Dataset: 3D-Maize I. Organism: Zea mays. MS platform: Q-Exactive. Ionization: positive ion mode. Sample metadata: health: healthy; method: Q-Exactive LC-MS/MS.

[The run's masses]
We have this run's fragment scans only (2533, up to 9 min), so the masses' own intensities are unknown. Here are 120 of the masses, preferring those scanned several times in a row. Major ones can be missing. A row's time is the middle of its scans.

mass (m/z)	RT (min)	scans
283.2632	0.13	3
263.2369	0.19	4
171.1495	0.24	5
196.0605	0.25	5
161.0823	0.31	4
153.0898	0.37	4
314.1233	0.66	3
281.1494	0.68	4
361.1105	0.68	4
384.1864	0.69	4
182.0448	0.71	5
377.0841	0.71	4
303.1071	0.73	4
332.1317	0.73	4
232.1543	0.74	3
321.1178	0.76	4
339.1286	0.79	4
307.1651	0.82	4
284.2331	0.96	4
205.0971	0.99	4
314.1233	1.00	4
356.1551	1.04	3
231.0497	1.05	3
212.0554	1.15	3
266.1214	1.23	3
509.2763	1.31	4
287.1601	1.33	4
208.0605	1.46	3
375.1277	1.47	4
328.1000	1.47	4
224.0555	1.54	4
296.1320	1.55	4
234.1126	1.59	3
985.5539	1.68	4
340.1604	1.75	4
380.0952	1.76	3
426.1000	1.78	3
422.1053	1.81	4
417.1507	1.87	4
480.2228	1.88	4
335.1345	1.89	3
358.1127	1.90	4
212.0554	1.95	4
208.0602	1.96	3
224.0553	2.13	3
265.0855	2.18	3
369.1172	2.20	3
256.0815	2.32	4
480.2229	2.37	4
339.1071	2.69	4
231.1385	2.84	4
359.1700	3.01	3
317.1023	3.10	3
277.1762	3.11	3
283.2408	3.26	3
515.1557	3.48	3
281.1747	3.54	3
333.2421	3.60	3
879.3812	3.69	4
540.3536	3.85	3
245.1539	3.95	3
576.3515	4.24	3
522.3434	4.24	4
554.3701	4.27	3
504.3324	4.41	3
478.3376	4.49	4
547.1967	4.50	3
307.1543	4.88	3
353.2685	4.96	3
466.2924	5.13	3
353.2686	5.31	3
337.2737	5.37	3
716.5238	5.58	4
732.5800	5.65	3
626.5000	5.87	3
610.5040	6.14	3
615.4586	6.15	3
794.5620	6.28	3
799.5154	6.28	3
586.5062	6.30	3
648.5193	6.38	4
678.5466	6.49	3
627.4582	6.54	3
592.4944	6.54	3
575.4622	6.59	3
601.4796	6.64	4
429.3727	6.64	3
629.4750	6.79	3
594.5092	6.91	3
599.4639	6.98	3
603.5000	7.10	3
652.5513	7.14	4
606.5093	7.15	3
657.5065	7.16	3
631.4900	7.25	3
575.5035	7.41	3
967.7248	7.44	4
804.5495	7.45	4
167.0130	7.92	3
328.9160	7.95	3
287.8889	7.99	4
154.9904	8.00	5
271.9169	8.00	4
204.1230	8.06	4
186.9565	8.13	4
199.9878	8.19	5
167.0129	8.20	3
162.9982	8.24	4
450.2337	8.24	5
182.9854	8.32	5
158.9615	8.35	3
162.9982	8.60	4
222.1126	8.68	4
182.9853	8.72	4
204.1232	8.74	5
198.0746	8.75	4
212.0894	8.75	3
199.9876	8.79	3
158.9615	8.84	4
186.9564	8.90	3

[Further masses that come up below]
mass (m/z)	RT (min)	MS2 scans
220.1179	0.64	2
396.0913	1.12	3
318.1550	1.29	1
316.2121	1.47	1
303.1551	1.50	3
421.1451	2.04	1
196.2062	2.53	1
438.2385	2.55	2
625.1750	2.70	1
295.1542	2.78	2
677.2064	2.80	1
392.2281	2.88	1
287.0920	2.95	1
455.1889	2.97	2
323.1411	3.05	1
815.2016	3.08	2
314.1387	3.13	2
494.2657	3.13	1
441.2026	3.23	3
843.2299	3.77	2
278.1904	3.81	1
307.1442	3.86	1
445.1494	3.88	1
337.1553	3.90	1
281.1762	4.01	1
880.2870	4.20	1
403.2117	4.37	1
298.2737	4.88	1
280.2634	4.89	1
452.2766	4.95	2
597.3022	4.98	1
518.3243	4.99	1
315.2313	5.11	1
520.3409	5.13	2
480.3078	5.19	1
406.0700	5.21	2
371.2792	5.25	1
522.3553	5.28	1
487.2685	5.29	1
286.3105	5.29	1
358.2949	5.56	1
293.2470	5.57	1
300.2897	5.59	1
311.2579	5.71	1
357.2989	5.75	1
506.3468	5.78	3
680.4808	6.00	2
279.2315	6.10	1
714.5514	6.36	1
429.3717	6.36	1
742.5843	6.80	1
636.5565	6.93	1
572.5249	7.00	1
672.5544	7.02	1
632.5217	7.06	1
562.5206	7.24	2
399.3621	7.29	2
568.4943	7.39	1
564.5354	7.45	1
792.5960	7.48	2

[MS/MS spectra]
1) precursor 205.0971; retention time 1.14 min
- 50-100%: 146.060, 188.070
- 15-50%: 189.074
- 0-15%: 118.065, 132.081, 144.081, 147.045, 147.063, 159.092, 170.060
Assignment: [M+H]+, C11H12N2O2, NC(Cc1c[nH]c2ccccc12)C(=O)O, Tryptophan [level 2] Could also be O=C(O)CNCc1c[nH]c2ccccc12. Compound class: Organoheterocyclic compounds > Indoles and derivatives.
Assigned peaks:
m/z 118.065 C8H8N+
m/z 132.081 C9H10N+
m/z 144.081 C10H10N+
m/z 146.060 C9H8NO+
m/z 159.092 C10H11N2+
m/z 170.060 C11H8NO+
m/z 188.070 C11H10NO2+

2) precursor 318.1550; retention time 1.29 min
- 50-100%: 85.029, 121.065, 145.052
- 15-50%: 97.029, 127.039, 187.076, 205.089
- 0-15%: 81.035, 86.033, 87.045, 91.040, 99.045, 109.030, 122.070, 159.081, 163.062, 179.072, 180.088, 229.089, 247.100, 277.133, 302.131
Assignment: [M+NH4]+ of Salidroside (C14H20O7); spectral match. OCC1OC(OCCc2ccc(O)cc2)C(O)C(O)C1O Ambiguous: 2-[4-(2-hydroxyethyl)phenoxy]-6-(hydroxymethyl)oxane-3,4,5-triol (OCCc1ccc(OC2OC(CO)C(O)C(O)C2O)cc1) fits too. Belongs to Organooxygen compounds.
Assigned peaks:
m/z 81.035 C5H5O+
m/z 85.029 C4H5O2+
m/z 91.040 C3H7O3+
m/z 97.029 C5H5O2+
m/z 99.045 C5H7O2+
m/z 121.065 C8H9O+
m/z 127.039 C6H7O3+
m/z 159.081 C11H11O+
m/z 187.076 C12H11O2+

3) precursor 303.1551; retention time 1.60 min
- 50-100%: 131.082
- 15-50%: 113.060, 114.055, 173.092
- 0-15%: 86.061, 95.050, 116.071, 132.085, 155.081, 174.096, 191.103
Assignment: Likely CC(=O)NC(CCCN(O)C(=O)C=C(C)CCO)C(=O)O (C13H22N2O6, [M+H]+). Confidence 0.71.
Assigned peaks:
m/z 86.061 C4H8NO+
m/z 95.050 C6H7O+
m/z 113.060 C6H9O2+
m/z 114.055 C5H8NO2+
m/z 131.082 C5H11N2O2+
m/z 155.081 C7H11N2O2+
m/z 173.092 C7H13N2O3+
m/z 191.103 C7H15N2O4+
Candidates for C13H22N2O6 [M+H]+, with the chance of each:
CC(=O)NC(CCCN(O)C(=O)C=C(C)CCO)C(=O)O 0.71
none of these 0.29

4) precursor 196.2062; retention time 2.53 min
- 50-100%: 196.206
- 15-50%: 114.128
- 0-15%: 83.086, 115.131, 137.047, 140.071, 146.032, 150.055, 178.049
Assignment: Likely N,N-Dicyclohexylmethylamine, CN(C1CCCCC1)C1CCCCC1 (C13H25N, [M+H]+). Confidence 0.88. Class: Organonitrogen compounds.
Assigned peaks:
m/z 83.086 C6H11+
m/z 114.128 C7H16N+
m/z 196.206 precursor
Candidates for C13H25N [M+H]+, with the chance of each:
N,N-Dicyclohexylmethylamine, CN(C1CCCCC1)C1CCCCC1 0.88
N-hept-6-enylcyclohexanamine, C=CCCCCCNC1CCCCC1 0.05
none of these 0.07

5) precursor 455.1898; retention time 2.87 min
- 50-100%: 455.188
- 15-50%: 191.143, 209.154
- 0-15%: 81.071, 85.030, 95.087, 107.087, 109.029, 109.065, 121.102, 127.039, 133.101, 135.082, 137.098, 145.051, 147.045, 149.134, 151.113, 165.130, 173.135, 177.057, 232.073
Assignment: Tentatively 1,4,7,14,17,20-hexaoxacyclohexacosane-8,13,21,26-tetrone, O=C1CCCCC(=O)OCCOCCOC(=O)CCCCC(=O)OCCOCCO1 (C20H32O10, [M+Na]+). Another ion of the same compound would help confirm this. Confidence 0.54.
Assigned peaks:
m/z 107.087 C8H11+
m/z 109.029 C6H5O2+
m/z 109.065 C7H9O+
m/z 121.102 C9H13+
m/z 127.039 C6H7O3+
m/z 133.101 C10H13+
m/z 147.045 C9H7O2+
m/z 191.143 C13H19O+
m/z 209.154 C13H21O2+
m/z 455.188 precursor

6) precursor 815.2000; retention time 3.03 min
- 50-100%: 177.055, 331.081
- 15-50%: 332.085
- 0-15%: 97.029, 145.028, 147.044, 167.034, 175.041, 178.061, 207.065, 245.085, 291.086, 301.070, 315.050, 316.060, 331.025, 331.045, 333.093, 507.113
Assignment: COc1cc(-c2cc(=O)c3c(O)cc(OC4OC(C(=O)O)C(O)C(O)C4OC4OC(COC(=O)C=Cc5ccc(O)cc5)C(O)C(O)C4O)cc3o2)cc(OC)c1O or a close isomer (C38H38O20, [M+H]+). Confidence 0.90. Class: Flavonoids.
Assigned peaks:
m/z 97.029 C5H5O2+
m/z 145.028 C9H5O2+
m/z 147.044 C9H7O2+
m/z 167.034 C8H7O4+
m/z 177.055 C10H9O3+
m/z 207.065 C11H11O4+
m/z 291.086 C15H15O6+
m/z 301.070 C16H13O6+
m/z 315.050 C16H11O7+
m/z 331.045 C16H11O8+
m/z 331.081 C17H15O7+
m/z 507.113 C23H23O13+

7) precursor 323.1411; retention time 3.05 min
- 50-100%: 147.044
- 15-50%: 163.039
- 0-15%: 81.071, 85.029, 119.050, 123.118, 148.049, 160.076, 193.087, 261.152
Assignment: C19H18N2O3, seen as [M+H]+; assigned to N-(p-Coumaroyl) serotonin, O=C(C=Cc1ccc(O)cc1)NCCc1c[nH]c2ccc(O)cc12. Confidence 0.92. Class: Indoles and derivatives.
Assigned peaks:
m/z 119.050 C8H7O+
m/z 147.044 C9H7O2+ coumaroyl acylium
m/z 160.076 C10H10NO+
m/z 163.039 C9H7O3+
Candidates for C19H18N2O3 [M+H]+, with the chance of each:
N-(p-Coumaroyl) serotonin, O=C(C=Cc1ccc(O)cc1)NCCc1c[nH]c2ccc(O)cc12 0.92
none of these 0.08

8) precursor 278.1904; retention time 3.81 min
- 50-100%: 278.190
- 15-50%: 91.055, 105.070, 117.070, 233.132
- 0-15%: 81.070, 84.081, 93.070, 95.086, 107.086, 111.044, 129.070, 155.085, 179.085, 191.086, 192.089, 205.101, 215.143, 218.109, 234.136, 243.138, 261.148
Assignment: Tentative: Amitriptyline (C20H23N, [M+H]+), CN(C)CCC=C1c2ccccc2CCc2ccccc21, or a close isomer. Class: Benzenoids / Dibenzocycloheptenes.
Assigned peaks:
m/z 84.081 C5H10N+
m/z 91.055 C7H7+
m/z 105.070 C8H9+
m/z 117.070 C9H9+
m/z 129.070 C10H9+
m/z 155.085 C12H11+
m/z 179.085 C14H11+
m/z 191.086 C15H11+
m/z 205.101 C16H13+
m/z 218.109 C17H14+•
m/z 233.132 C18H17+
m/z 278.190 precursor

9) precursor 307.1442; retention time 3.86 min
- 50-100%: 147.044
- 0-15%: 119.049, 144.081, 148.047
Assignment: Tentatively O=C(C=Cc1ccc(O)cc1)NCCc1c[nH]c2ccccc12 (C19H18N2O2, [M+H]+). Confidence 0.57. Class: Indoles and derivatives.
Assigned peaks:
m/z 119.049 C8H7O+
m/z 144.081 C10H10N+
m/z 147.044 C9H7O2+
Candidates for C19H18N2O2 [M+H]+, with the chance of each:
O=C(C=Cc1ccc(O)cc1)NCCc1c[nH]c2ccccc12 0.57
O=C(C=Cc1ccc(O)cc1)NCCc1cc2ccccc2[nH]1 0.03
none of these 0.40

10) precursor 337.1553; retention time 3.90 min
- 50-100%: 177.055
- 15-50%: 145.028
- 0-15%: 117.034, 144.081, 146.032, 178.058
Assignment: Likely COc1cc(C=CC(=O)NCCc2c[nH]c3ccccc23)ccc1O (C20H20N2O3, [M+H]+). Confidence 0.76.
Assigned peaks:
m/z 145.028 C9H5O2+
m/z 177.055 C10H9O3+ feruloyl acylium
Candidates for C20H20N2O3 [M+H]+, with the chance of each:
COc1cc(C=CC(=O)NCCc2c[nH]c3ccccc23)ccc1O 0.76
none of these 0.24

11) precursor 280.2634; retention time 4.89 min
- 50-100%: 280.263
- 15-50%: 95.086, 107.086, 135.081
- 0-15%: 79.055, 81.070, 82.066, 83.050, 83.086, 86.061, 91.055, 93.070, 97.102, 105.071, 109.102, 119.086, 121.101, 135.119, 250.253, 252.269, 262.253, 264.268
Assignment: Tentatively the lipid FA 18:2 amide (C18H33NO, [M+H]+). A better scan would help confirm this. Confidence 0.52.
Assigned peaks:
m/z 79.055 C6H7+
m/z 81.070 C6H9+
m/z 82.066 C5H8N+
m/z 83.050 C5H7O+
m/z 83.086 C6H11+
m/z 86.061 C4H8NO+
m/z 91.055 C7H7+
m/z 93.070 C7H9+
m/z 95.086 C7H11+
m/z 97.102 C7H13+
m/z 107.086 C8H11+
m/z 109.102 C8H13+
m/z 119.086 C9H11+
m/z 121.101 C9H13+
m/z 135.081 C9H11O+
m/z 250.253 C17H32N+
m/z 252.269 C17H34N+
m/z 262.253 C18H32N+
m/z 280.263 precursor

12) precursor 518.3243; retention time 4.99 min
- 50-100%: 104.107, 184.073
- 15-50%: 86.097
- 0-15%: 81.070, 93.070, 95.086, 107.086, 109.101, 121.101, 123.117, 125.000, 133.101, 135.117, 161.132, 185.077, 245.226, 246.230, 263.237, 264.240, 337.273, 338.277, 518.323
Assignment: [M+H]+ of LPC 18:3, C26H48NO7P (rule-based lipid annotation). Double-bond position and branching are not determined.
Assigned peaks:
m/z 81.070 C6H9+
m/z 86.097 C5H12N+
m/z 93.070 C7H9+
m/z 95.086 C7H11+
m/z 104.107 C5H14NO+
m/z 107.086 C8H11+
m/z 109.101 C8H13+
m/z 121.101 C9H13+
m/z 123.117 C9H15+
m/z 125.000 C2H6O4P+
m/z 135.117 C10H15+
m/z 161.132 C12H17+
m/z 184.073 C5H15NO4P+
m/z 245.226 C18H29+
m/z 263.237 C18H31O+
m/z 337.273 C21H37O3+
m/z 518.323 precursor

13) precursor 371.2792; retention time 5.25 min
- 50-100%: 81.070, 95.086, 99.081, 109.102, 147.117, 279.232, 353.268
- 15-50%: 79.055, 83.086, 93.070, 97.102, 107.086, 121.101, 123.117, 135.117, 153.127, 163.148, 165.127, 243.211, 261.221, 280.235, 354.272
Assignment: Likely the lipid MG 18:2;O (C21H38O5, [M+H]+). Confidence 0.71.
Assigned peaks:
m/z 79.055 C6H7+
m/z 81.070 C6H9+
m/z 83.086 C6H11+
m/z 93.070 C7H9+
m/z 95.086 C7H11+
m/z 97.102 C7H13+
m/z 99.081 C6H11O+
m/z 107.086 C8H11+
m/z 109.102 C8H13+
m/z 121.101 C9H13+
m/z 123.117 C9H15+
m/z 135.117 C10H15+
m/z 147.117 C11H15+
m/z 153.127 C10H17O+
m/z 163.148 C12H19+
m/z 165.127 C11H17O+
m/z 243.211 C18H27+
m/z 261.221 C18H29O+
m/z 279.232 C18H31O2+
m/z 353.268 C21H37O4+

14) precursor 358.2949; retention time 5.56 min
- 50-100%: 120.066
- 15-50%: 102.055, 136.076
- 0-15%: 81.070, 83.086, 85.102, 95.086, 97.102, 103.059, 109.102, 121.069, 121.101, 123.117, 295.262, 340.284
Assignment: [M+H]+ of C20H39NO4. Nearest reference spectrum Thr-C16:0, CCCCCCCCCCCCCCCC(=O)NC(C(=O)O)C(C)O; the fit is partial, so an isomer is as likely. Chain isomers are possible.
Assigned peaks:
m/z 81.070 C6H9+
m/z 83.086 C6H11+
m/z 85.102 C6H13+
m/z 95.086 C7H11+
m/z 97.102 C7H13+
m/z 102.055 C4H8NO2+
m/z 109.102 C8H13+
m/z 120.066 C4H10NO3+
m/z 123.117 C9H15+
m/z 340.284 C20H38NO3+

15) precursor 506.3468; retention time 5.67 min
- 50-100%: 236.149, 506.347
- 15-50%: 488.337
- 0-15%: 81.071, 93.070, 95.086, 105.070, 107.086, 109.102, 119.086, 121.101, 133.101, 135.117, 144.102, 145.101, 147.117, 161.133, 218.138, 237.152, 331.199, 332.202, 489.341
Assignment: Lipid: LDGTS 19:5 (C29H47NO6, [M+H]+).
Assigned peaks:
m/z 81.071 C6H9+
m/z 93.070 C7H9+
m/z 95.086 C7H11+
m/z 105.070 C8H9+
m/z 107.086 C8H11+
m/z 109.102 C8H13+
m/z 119.086 C9H11+
m/z 133.101 C10H13+
m/z 144.102 C7H14NO2+
m/z 161.133 C12H17+
m/z 236.149 C10H22NO5+
m/z 488.337 C29H46NO5+
m/z 506.347 precursor

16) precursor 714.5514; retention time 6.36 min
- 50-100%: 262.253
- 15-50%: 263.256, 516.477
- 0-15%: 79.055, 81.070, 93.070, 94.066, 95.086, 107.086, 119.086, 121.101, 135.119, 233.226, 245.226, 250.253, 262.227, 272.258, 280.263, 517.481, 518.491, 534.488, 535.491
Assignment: Tentatively the lipid HexCer 34:2;O3 (C40H75NO9, [M+H]+). Confidence 0.52.
Assigned peaks:
m/z 81.070 C6H9+
m/z 94.066 C6H8N+
m/z 95.086 C7H11+
m/z 121.101 C9H13+
m/z 250.253 C17H32N+
m/z 262.253 C18H32N+
m/z 272.258 C16H34NO2+
m/z 280.263 C18H34NO+
m/z 516.477 C34H62NO2+
m/z 534.488 C34H64NO3+

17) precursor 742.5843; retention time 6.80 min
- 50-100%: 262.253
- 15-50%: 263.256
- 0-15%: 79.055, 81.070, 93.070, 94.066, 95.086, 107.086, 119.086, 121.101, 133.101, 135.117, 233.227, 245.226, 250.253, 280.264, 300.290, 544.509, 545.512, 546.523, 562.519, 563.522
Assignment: Lipid HexCer 36:2;O3 (C42H79NO9, [M+H]+); chains and positions are not fixed. Confidence 0.97.
Assigned peaks:
m/z 93.070 C7H9+
m/z 94.066 C6H8N+
m/z 95.086 C7H11+
m/z 121.101 C9H13+
m/z 250.253 C17H32N+
m/z 262.253 C18H32N+
m/z 280.264 C18H34NO+
m/z 544.509 C36H66NO2+
m/z 545.512 C33H69O5+
m/z 562.519 C36H68NO3+
m/z 563.522 C40H67O+

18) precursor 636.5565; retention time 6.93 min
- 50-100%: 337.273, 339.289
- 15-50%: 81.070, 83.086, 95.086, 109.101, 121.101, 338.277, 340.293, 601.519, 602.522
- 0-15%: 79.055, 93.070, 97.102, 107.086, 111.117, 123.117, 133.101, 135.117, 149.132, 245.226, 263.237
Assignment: Fragments are those of a diacylglycerol. Mass fits DG 18:1_18:2, C39H70O5, as [M+NH4]+.
Assigned peaks:
m/z 79.055 C6H7+
m/z 81.070 C6H9+
m/z 83.086 C6H11+
m/z 93.070 C7H9+
m/z 95.086 C7H11+
m/z 97.102 C7H13+
m/z 107.086 C8H11+
m/z 109.101 C8H13+
m/z 111.117 C8H15+
m/z 121.101 C9H13+
m/z 123.117 C9H15+
m/z 133.101 C10H13+
m/z 135.117 C10H15+
m/z 149.132 C11H17+
m/z 245.226 C18H29+
m/z 263.237 C18H31O+
m/z 337.273 C21H37O3+
m/z 339.289 C21H39O3+
m/z 601.519 C39H69O4+

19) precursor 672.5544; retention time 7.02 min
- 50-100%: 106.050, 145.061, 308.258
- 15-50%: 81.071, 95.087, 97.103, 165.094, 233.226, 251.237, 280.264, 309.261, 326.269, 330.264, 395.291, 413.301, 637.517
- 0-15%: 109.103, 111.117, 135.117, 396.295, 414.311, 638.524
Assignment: [M+NH4]+ of C37H70N2O7; a weak lead is CC(C)CCCCCCCCCCCC(=O)OC(CCCCCCCCCCCC(C)C)CC(=O)NCC(=O)NC(CO)C(=O)O or something close to it. Confidence 0.52. Class: Carboxylic acids and derivatives.
Assigned peaks:
m/z 81.071 C6H9+
m/z 106.050 C3H8NO3+
m/z 111.117 C8H15+
m/z 135.117 C10H15+
m/z 145.061 C5H9N2O3+
m/z 233.226 C17H29+
m/z 251.237 C17H31O+
m/z 280.264 C18H34NO+
m/z 308.258 C19H34NO2+
m/z 326.269 C19H36NO3+
m/z 330.264 C18H36NO4+
m/z 413.301 C22H41N2O5+
m/z 637.517 C37H69N2O6+
m/z 638.524 C37H70N2O6+•
Candidates for C37H70N2O7 [M+NH4]+, with the chance of each:
CC(C)CCCCCCCCCCCC(=O)OC(CCCCCCCCCCCC(C)C)CC(=O)NCC(=O)NC(CO)C(=O)O 0.20
none of these 0.80

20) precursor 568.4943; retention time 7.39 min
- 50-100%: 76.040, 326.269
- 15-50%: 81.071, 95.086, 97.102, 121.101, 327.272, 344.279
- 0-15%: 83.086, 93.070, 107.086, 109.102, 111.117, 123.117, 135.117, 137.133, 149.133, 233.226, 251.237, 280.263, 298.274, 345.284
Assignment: [M+H]+ of C34H65NO5; a weak lead is CC(C)CCCCCCCCCCCC(=O)OC(CCCCCCCCCCCC(C)C)CC(=O)NCC(=O)O or something close to it. Confidence 0.52. Class: Carboxylic acids and derivatives.
Assigned peaks:
m/z 76.040 C2H6NO2+
m/z 81.071 C6H9+
m/z 83.086 C6H11+
m/z 93.070 C7H9+
m/z 95.086 C7H11+
m/z 97.102 C7H13+
m/z 107.086 C8H11+
m/z 109.102 C8H13+
m/z 111.117 C8H15+
m/z 121.101 C9H13+
m/z 123.117 C9H15+
m/z 135.117 C10H15+
m/z 137.133 C10H17+
m/z 149.133 C11H17+
m/z 233.226 C17H29+
m/z 251.237 C17H31O+
m/z 280.263 C18H34NO+
m/z 298.274 C18H36NO2+
m/z 326.269 C19H36NO3+
m/z 344.279 C19H38NO4+

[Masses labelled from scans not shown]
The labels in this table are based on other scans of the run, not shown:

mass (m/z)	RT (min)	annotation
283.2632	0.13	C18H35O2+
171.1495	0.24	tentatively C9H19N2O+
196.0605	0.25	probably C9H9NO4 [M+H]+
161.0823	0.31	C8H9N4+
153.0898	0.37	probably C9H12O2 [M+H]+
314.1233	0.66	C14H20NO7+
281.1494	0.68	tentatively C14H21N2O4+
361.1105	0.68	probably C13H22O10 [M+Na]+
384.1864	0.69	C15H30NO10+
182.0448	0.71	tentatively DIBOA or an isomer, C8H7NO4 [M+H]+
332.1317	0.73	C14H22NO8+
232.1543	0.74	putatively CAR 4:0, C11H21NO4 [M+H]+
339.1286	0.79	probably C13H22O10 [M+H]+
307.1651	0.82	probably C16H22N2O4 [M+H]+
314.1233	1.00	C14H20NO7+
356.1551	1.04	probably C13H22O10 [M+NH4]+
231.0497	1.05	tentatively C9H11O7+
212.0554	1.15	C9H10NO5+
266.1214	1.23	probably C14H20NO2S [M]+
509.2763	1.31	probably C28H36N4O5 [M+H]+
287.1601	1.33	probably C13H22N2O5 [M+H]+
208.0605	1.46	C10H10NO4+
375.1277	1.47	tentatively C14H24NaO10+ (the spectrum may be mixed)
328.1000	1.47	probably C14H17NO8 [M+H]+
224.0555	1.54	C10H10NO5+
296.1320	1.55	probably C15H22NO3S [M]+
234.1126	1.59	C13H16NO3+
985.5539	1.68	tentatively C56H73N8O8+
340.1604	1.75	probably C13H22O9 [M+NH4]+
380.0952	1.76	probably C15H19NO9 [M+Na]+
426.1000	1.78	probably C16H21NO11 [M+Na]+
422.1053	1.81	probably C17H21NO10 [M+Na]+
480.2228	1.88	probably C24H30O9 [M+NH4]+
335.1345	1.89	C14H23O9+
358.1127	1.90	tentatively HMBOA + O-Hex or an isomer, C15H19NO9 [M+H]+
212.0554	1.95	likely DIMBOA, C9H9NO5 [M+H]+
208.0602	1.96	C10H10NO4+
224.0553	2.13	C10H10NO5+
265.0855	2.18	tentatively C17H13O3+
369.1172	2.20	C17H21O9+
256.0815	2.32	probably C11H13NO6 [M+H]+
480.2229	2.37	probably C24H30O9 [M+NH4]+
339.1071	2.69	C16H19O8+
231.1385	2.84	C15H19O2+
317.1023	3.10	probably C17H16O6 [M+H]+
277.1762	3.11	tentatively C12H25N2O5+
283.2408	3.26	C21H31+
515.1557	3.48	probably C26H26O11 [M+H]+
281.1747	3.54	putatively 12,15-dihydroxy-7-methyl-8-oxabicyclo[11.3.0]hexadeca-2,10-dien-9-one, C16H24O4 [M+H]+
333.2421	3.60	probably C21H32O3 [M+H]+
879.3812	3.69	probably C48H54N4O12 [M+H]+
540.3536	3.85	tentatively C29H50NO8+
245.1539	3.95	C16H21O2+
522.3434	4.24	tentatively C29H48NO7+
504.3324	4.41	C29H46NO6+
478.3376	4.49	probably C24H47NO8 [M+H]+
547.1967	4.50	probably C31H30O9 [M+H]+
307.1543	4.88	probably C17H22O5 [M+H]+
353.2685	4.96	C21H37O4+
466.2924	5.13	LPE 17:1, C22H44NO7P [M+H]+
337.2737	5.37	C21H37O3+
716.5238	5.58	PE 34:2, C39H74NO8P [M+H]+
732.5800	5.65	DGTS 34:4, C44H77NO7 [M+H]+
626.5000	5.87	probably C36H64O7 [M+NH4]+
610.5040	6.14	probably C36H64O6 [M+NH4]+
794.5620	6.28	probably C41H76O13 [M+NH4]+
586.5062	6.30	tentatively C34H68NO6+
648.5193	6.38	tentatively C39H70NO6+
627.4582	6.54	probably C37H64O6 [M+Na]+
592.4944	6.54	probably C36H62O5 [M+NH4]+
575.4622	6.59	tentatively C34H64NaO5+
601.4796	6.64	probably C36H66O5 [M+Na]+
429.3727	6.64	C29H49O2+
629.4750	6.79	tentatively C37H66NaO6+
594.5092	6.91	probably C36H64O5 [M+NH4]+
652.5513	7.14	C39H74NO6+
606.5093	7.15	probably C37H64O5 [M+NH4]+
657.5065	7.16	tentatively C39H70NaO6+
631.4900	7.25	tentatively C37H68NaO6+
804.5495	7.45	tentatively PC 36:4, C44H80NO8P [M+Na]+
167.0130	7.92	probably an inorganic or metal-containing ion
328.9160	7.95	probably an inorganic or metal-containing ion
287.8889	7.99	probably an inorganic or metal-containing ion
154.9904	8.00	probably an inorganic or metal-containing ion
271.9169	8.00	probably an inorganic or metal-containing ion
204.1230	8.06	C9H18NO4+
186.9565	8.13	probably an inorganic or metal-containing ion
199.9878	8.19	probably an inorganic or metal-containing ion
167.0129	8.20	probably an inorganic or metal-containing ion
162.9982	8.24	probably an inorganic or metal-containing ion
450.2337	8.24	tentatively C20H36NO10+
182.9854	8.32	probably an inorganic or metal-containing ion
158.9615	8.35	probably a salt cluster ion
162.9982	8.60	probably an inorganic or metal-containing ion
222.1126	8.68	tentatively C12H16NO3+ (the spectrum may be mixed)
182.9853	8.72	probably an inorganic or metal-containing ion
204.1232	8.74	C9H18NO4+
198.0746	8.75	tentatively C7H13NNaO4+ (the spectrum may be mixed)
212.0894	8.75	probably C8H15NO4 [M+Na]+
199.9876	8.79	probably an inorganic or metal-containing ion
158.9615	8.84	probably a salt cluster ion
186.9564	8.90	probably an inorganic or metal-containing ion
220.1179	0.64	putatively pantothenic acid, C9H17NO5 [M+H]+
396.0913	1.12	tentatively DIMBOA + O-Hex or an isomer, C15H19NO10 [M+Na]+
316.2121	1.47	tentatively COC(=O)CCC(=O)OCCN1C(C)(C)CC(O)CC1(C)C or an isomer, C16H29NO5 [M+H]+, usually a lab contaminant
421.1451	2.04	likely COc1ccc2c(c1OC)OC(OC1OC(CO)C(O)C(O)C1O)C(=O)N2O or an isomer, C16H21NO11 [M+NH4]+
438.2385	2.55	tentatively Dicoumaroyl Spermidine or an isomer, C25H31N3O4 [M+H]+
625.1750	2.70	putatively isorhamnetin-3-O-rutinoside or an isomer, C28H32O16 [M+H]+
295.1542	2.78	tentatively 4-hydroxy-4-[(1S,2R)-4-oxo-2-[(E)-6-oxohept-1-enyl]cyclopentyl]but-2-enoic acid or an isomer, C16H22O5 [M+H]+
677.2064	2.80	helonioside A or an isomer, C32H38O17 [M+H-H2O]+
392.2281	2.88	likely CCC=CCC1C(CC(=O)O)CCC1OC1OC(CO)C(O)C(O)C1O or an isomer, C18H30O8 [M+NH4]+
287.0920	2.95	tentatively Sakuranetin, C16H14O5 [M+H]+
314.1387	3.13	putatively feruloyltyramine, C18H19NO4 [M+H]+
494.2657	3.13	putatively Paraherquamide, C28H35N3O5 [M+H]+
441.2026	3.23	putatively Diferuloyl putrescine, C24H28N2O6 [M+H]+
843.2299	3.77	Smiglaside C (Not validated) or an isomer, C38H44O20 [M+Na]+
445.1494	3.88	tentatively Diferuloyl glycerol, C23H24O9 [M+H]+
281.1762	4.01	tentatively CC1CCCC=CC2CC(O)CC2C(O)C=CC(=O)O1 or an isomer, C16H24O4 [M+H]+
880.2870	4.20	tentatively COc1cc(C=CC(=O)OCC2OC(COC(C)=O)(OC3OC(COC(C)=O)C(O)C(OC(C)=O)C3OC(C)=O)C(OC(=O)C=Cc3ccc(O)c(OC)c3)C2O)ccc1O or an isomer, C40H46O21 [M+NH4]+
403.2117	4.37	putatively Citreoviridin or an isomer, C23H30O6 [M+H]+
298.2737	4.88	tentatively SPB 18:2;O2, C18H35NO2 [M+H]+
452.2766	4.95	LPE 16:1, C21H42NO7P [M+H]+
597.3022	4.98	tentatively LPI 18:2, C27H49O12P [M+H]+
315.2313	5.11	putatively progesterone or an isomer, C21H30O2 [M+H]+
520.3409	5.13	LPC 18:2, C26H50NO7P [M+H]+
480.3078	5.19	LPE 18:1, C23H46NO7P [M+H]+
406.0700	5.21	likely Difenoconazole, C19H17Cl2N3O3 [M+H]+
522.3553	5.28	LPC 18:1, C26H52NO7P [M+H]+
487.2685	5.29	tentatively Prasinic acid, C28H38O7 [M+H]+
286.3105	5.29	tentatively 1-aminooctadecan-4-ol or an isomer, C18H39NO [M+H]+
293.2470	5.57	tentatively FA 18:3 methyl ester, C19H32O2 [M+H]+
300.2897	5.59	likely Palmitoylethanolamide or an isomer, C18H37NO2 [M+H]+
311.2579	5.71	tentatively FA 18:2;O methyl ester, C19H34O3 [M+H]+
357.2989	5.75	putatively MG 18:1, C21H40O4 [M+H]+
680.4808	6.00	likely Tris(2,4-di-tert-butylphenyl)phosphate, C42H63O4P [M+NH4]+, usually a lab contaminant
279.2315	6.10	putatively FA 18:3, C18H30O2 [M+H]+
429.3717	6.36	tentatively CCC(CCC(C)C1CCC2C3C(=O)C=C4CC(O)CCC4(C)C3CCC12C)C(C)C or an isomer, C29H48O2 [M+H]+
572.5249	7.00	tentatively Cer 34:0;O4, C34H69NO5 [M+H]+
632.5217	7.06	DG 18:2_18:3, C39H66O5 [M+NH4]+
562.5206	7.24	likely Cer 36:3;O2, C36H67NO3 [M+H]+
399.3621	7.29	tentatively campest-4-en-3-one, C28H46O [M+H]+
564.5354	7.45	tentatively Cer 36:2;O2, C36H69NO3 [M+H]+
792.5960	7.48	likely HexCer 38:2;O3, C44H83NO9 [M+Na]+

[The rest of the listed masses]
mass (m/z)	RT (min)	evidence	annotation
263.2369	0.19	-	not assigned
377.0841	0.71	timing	probably [M+K]+ of the molecule that gives 339.1286 (C13H22O10)
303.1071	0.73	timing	probably [M+H-2H2O]+ of the molecule that gives 339.1286 (C13H22O10)
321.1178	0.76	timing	probably [M+H-H2O]+ of the molecule that gives 339.1286 (C13H22O10)
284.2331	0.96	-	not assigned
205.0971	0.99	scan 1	putatively Tryptophan or an isomer, C11H12N2O2 [M+H]+
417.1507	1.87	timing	probably [M+NH4]+ of the molecule that gives 422.1053 (C17H21NO10)
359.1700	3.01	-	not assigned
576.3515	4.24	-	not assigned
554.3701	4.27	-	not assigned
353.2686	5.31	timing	probably [M+H-H2O]+ of the molecule that gives 371.2792 (likely MG 18:2;O)
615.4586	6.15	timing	probably [M+Na]+ of the molecule that gives 610.5040 (C36H64O6)
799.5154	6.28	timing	probably [M+Na]+ of the molecule that gives 794.5620 (C41H76O13)
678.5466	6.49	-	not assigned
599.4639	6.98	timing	probably [M+Na]+ of the molecule that gives 594.5092 (C36H64O5)
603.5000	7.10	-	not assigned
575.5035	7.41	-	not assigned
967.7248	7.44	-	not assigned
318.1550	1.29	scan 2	putatively Salidroside or an isomer, C14H20O7 [M+NH4]+
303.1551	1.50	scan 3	likely CC(=O)NC(CCCN(O)C(=O)C=C(C)CCO)C(=O)O, C13H22N2O6 [M+H]+
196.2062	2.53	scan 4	likely N,N-Dicyclohexylmethylamine, C13H25N [M+H]+, usually a lab contaminant
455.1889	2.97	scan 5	tentatively 1,4,7,14,17,20-hexaoxacyclohexacosane-8,13,21,26-tetrone, C20H32O10 [M+Na]+, usually a lab contaminant
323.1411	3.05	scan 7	N-(p-Coumaroyl) serotonin, C19H18N2O3 [M+H]+
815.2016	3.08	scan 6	COc1cc(-c2cc(=O)c3c(O)cc(OC4OC(C(=O)O)C(O)C(O)C4OC4OC(COC(=O)C=Cc5ccc(O)cc5)C(O)C(O)C4O)cc3o2)cc(OC)c1O or an isomer, C38H38O20 [M+H]+
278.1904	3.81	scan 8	tentatively Amitriptyline or an isomer, C20H23N [M+H]+
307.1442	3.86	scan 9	tentatively O=C(C=Cc1ccc(O)cc1)NCCc1c[nH]c2ccccc12, C19H18N2O2 [M+H]+
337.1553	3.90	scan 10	likely COc1cc(C=CC(=O)NCCc2c[nH]c3ccccc23)ccc1O, C20H20N2O3 [M+H]+
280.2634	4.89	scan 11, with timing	tentatively FA 18:2 amide, C18H33NO [M+H]+, though it may just be [M+H-H2O]+ of the molecule that gives 298.2737 (tentatively SPB 18:2;O2)
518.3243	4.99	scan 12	LPC 18:3, C26H48NO7P [M+H]+
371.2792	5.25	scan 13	likely MG 18:2;O, C21H38O5 [M+H]+
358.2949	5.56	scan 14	tentatively Thr-C16:0 or an isomer, C20H39NO4 [M+H]+
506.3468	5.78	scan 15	LDGTS 19:5, C29H47NO6 [M+H]+
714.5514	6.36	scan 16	tentatively HexCer 34:2;O3, C40H75NO9 [M+H]+
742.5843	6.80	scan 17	HexCer 36:2;O3, C42H79NO9 [M+H]+
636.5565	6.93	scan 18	DG 18:1_18:2, C39H70O5 [M+NH4]+
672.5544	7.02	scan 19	tentatively CC(C)CCCCCCCCCCCC(=O)OC(CCCCCCCCCCCC(C)C)CC(=O)NCC(=O)NC(CO)C(=O)O or an isomer, C37H70N2O7 [M+NH4]+
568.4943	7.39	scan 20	tentatively CC(C)CCCCCCCCCCCC(=O)OC(CCCCCCCCCCCC(C)C)CC(=O)NCC(=O)O or an isomer, C34H65NO5 [M+H]+

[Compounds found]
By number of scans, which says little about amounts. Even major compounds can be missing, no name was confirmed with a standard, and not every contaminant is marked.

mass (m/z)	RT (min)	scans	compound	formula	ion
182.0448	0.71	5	tentatively DIBOA or an isomer	C8H7NO4	[M+H]+
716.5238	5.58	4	PE 34:2	C39H74NO8P	[M+H]+
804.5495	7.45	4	tentatively PC 36:4	C44H80NO8P	[M+Na]+
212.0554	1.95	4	likely DIMBOA	C9H9NO5	[M+H]+
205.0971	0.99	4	putatively Tryptophan or an isomer	C11H12N2O2	[M+H]+
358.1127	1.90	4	tentatively HMBOA + O-Hex or an isomer	C15H19NO9	[M+H]+
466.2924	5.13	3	LPE 17:1	C22H44NO7P	[M+H]+
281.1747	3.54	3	putatively 12,15-dihydroxy-7-methyl-8-oxabicyclo[11.3.0]hexadeca-2,10-dien-9-one	C16H24O4	[M+H]+
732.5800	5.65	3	DGTS 34:4	C44H77NO7	[M+H]+
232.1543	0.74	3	putatively CAR 4:0	C11H21NO4	[M+H]+
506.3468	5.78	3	LDGTS 19:5	C29H47NO6	[M+H]+
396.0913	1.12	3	tentatively DIMBOA + O-Hex or an isomer	C15H19NO10	[M+Na]+
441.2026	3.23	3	putatively Diferuloyl putrescine	C24H28N2O6	[M+H]+
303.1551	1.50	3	likely CC(=O)NC(CCCN(O)C(=O)C=C(C)CCO)C(=O)O	C13H22N2O6	[M+H]+
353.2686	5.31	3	likely MG 18:2;O	C21H38O5	probably [M+H-H2O]+
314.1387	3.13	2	putatively feruloyltyramine	C18H19NO4	[M+H]+
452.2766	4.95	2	LPE 16:1	C21H42NO7P	[M+H]+
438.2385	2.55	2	tentatively Dicoumaroyl Spermidine or an isomer	C25H31N3O4	[M+H]+
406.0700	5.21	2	likely Difenoconazole	C19H17Cl2N3O3	[M+H]+
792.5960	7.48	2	likely HexCer 38:2;O3	C44H83NO9	[M+Na]+
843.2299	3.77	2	Smiglaside C (Not validated) or an isomer	C38H44O20	[M+Na]+
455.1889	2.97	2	tentatively 1,4,7,14,17,20-hexaoxacyclohexacosane-8,13,21,26-tetrone, usually a lab contaminant	C20H32O10	[M+Na]+
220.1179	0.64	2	putatively pantothenic acid	C9H17NO5	[M+H]+
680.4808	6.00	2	likely Tris(2,4-di-tert-butylphenyl)phosphate, usually a lab contaminant	C42H63O4P	[M+NH4]+
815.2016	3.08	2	COc1cc(-c2cc(=O)c3c(O)cc(OC4OC(C(=O)O)C(O)C(O)C4OC4OC(COC(=O)C=Cc5ccc(O)cc5)C(O)C(O)C4O)cc3o2)cc(OC)c1O or an isomer	C38H38O20	[M+H]+
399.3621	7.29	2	tentatively campest-4-en-3-one	C28H46O	[M+H]+
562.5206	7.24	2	likely Cer 36:3;O2	C36H67NO3	[M+H]+
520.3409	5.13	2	LPC 18:2	C26H50NO7P	[M+H]+
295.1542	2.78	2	tentatively 4-hydroxy-4-[(1S,2R)-4-oxo-2-[(E)-6-oxohept-1-enyl]cyclopentyl]but-2-enoic acid or an isomer	C16H22O5	[M+H]+
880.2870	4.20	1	tentatively COc1cc(C=CC(=O)OCC2OC(COC(C)=O)(OC3OC(COC(C)=O)C(O)C(OC(C)=O)C3OC(C)=O)C(OC(=O)C=Cc3ccc(O)c(OC)c3)C2O)ccc1O or an isomer	C40H46O21	[M+NH4]+
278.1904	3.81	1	tentatively Amitriptyline or an isomer	C20H23N	[M+H]+
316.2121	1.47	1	tentatively COC(=O)CCC(=O)OCCN1C(C)(C)CC(O)CC1(C)C or an isomer, usually a lab contaminant	C16H29NO5	[M+H]+
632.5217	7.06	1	DG 18:2_18:3	C39H66O5	[M+NH4]+
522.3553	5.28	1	LPC 18:1	C26H52NO7P	[M+H]+
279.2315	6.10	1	putatively FA 18:3	C18H30O2	[M+H]+
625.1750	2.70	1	putatively isorhamnetin-3-O-rutinoside or an isomer	C28H32O16	[M+H]+
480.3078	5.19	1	LPE 18:1	C23H46NO7P	[M+H]+
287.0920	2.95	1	tentatively Sakuranetin	C16H14O5	[M+H]+
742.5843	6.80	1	HexCer 36:2;O3	C42H79NO9	[M+H]+
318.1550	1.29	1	putatively Salidroside or an isomer	C14H20O7	[M+NH4]+
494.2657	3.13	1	putatively Paraherquamide	C28H35N3O5	[M+H]+
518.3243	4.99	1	LPC 18:3	C26H48NO7P	[M+H]+
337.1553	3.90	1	likely COc1cc(C=CC(=O)NCCc2c[nH]c3ccccc23)ccc1O	C20H20N2O3	[M+H]+
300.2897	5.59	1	likely Palmitoylethanolamide or an isomer	C18H37NO2	[M+H]+
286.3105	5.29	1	tentatively 1-aminooctadecan-4-ol or an isomer	C18H39NO	[M+H]+
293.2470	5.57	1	tentatively FA 18:3 methyl ester	C19H32O2	[M+H]+
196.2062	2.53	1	likely N,N-Dicyclohexylmethylamine, usually a lab contaminant	C13H25N	[M+H]+
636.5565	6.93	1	DG 18:1_18:2	C39H70O5	[M+NH4]+
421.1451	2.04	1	likely COc1ccc2c(c1OC)OC(OC1OC(CO)C(O)C(O)C1O)C(=O)N2O or an isomer	C16H21NO11	[M+NH4]+
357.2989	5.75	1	putatively MG 18:1	C21H40O4	[M+H]+
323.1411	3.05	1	N-(p-Coumaroyl) serotonin	C19H18N2O3	[M+H]+
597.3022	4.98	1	tentatively LPI 18:2	C27H49O12P	[M+H]+
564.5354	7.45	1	tentatively Cer 36:2;O2	C36H69NO3	[M+H]+
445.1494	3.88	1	tentatively Diferuloyl glycerol	C23H24O9	[M+H]+
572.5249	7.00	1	tentatively Cer 34:0;O4	C34H69NO5	[M+H]+
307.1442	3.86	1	tentatively O=C(C=Cc1ccc(O)cc1)NCCc1c[nH]c2ccccc12	C19H18N2O2	[M+H]+
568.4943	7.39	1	tentatively CC(C)CCCCCCCCCCCC(=O)OC(CCCCCCCCCCCC(C)C)CC(=O)NCC(=O)O or an isomer	C34H65NO5	[M+H]+
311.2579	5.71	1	tentatively FA 18:2;O methyl ester	C19H34O3	[M+H]+
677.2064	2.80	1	helonioside A or an isomer	C32H38O17	[M+H-H2O]+
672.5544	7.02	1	tentatively CC(C)CCCCCCCCCCCC(=O)OC(CCCCCCCCCCCC(C)C)CC(=O)NCC(=O)NC(CO)C(=O)O or an isomer	C37H70N2O7	[M+NH4]+
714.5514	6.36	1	tentatively HexCer 34:2;O3	C40H75NO9	[M+H]+
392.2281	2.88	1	likely CCC=CCC1C(CC(=O)O)CCC1OC1OC(CO)C(O)C(O)C1O or an isomer	C18H30O8	[M+NH4]+
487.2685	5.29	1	tentatively Prasinic acid	C28H38O7	[M+H]+
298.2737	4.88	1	tentatively SPB 18:2;O2	C18H35NO2	[M+H]+
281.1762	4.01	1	tentatively CC1CCCC=CC2CC(O)CC2C(O)C=CC(=O)O1 or an isomer	C16H24O4	[M+H]+
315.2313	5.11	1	putatively progesterone or an isomer	C21H30O2	[M+H]+
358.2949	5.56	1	tentatively Thr-C16:0 or an isomer	C20H39NO4	[M+H]+
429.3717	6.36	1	tentatively CCC(CCC(C)C1CCC2C3C(=O)C=C4CC(O)CCC4(C)C3CCC12C)C(C)C or an isomer	C29H48O2	[M+H]+
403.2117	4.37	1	putatively Citreoviridin or an isomer	C23H30O6	[M+H]+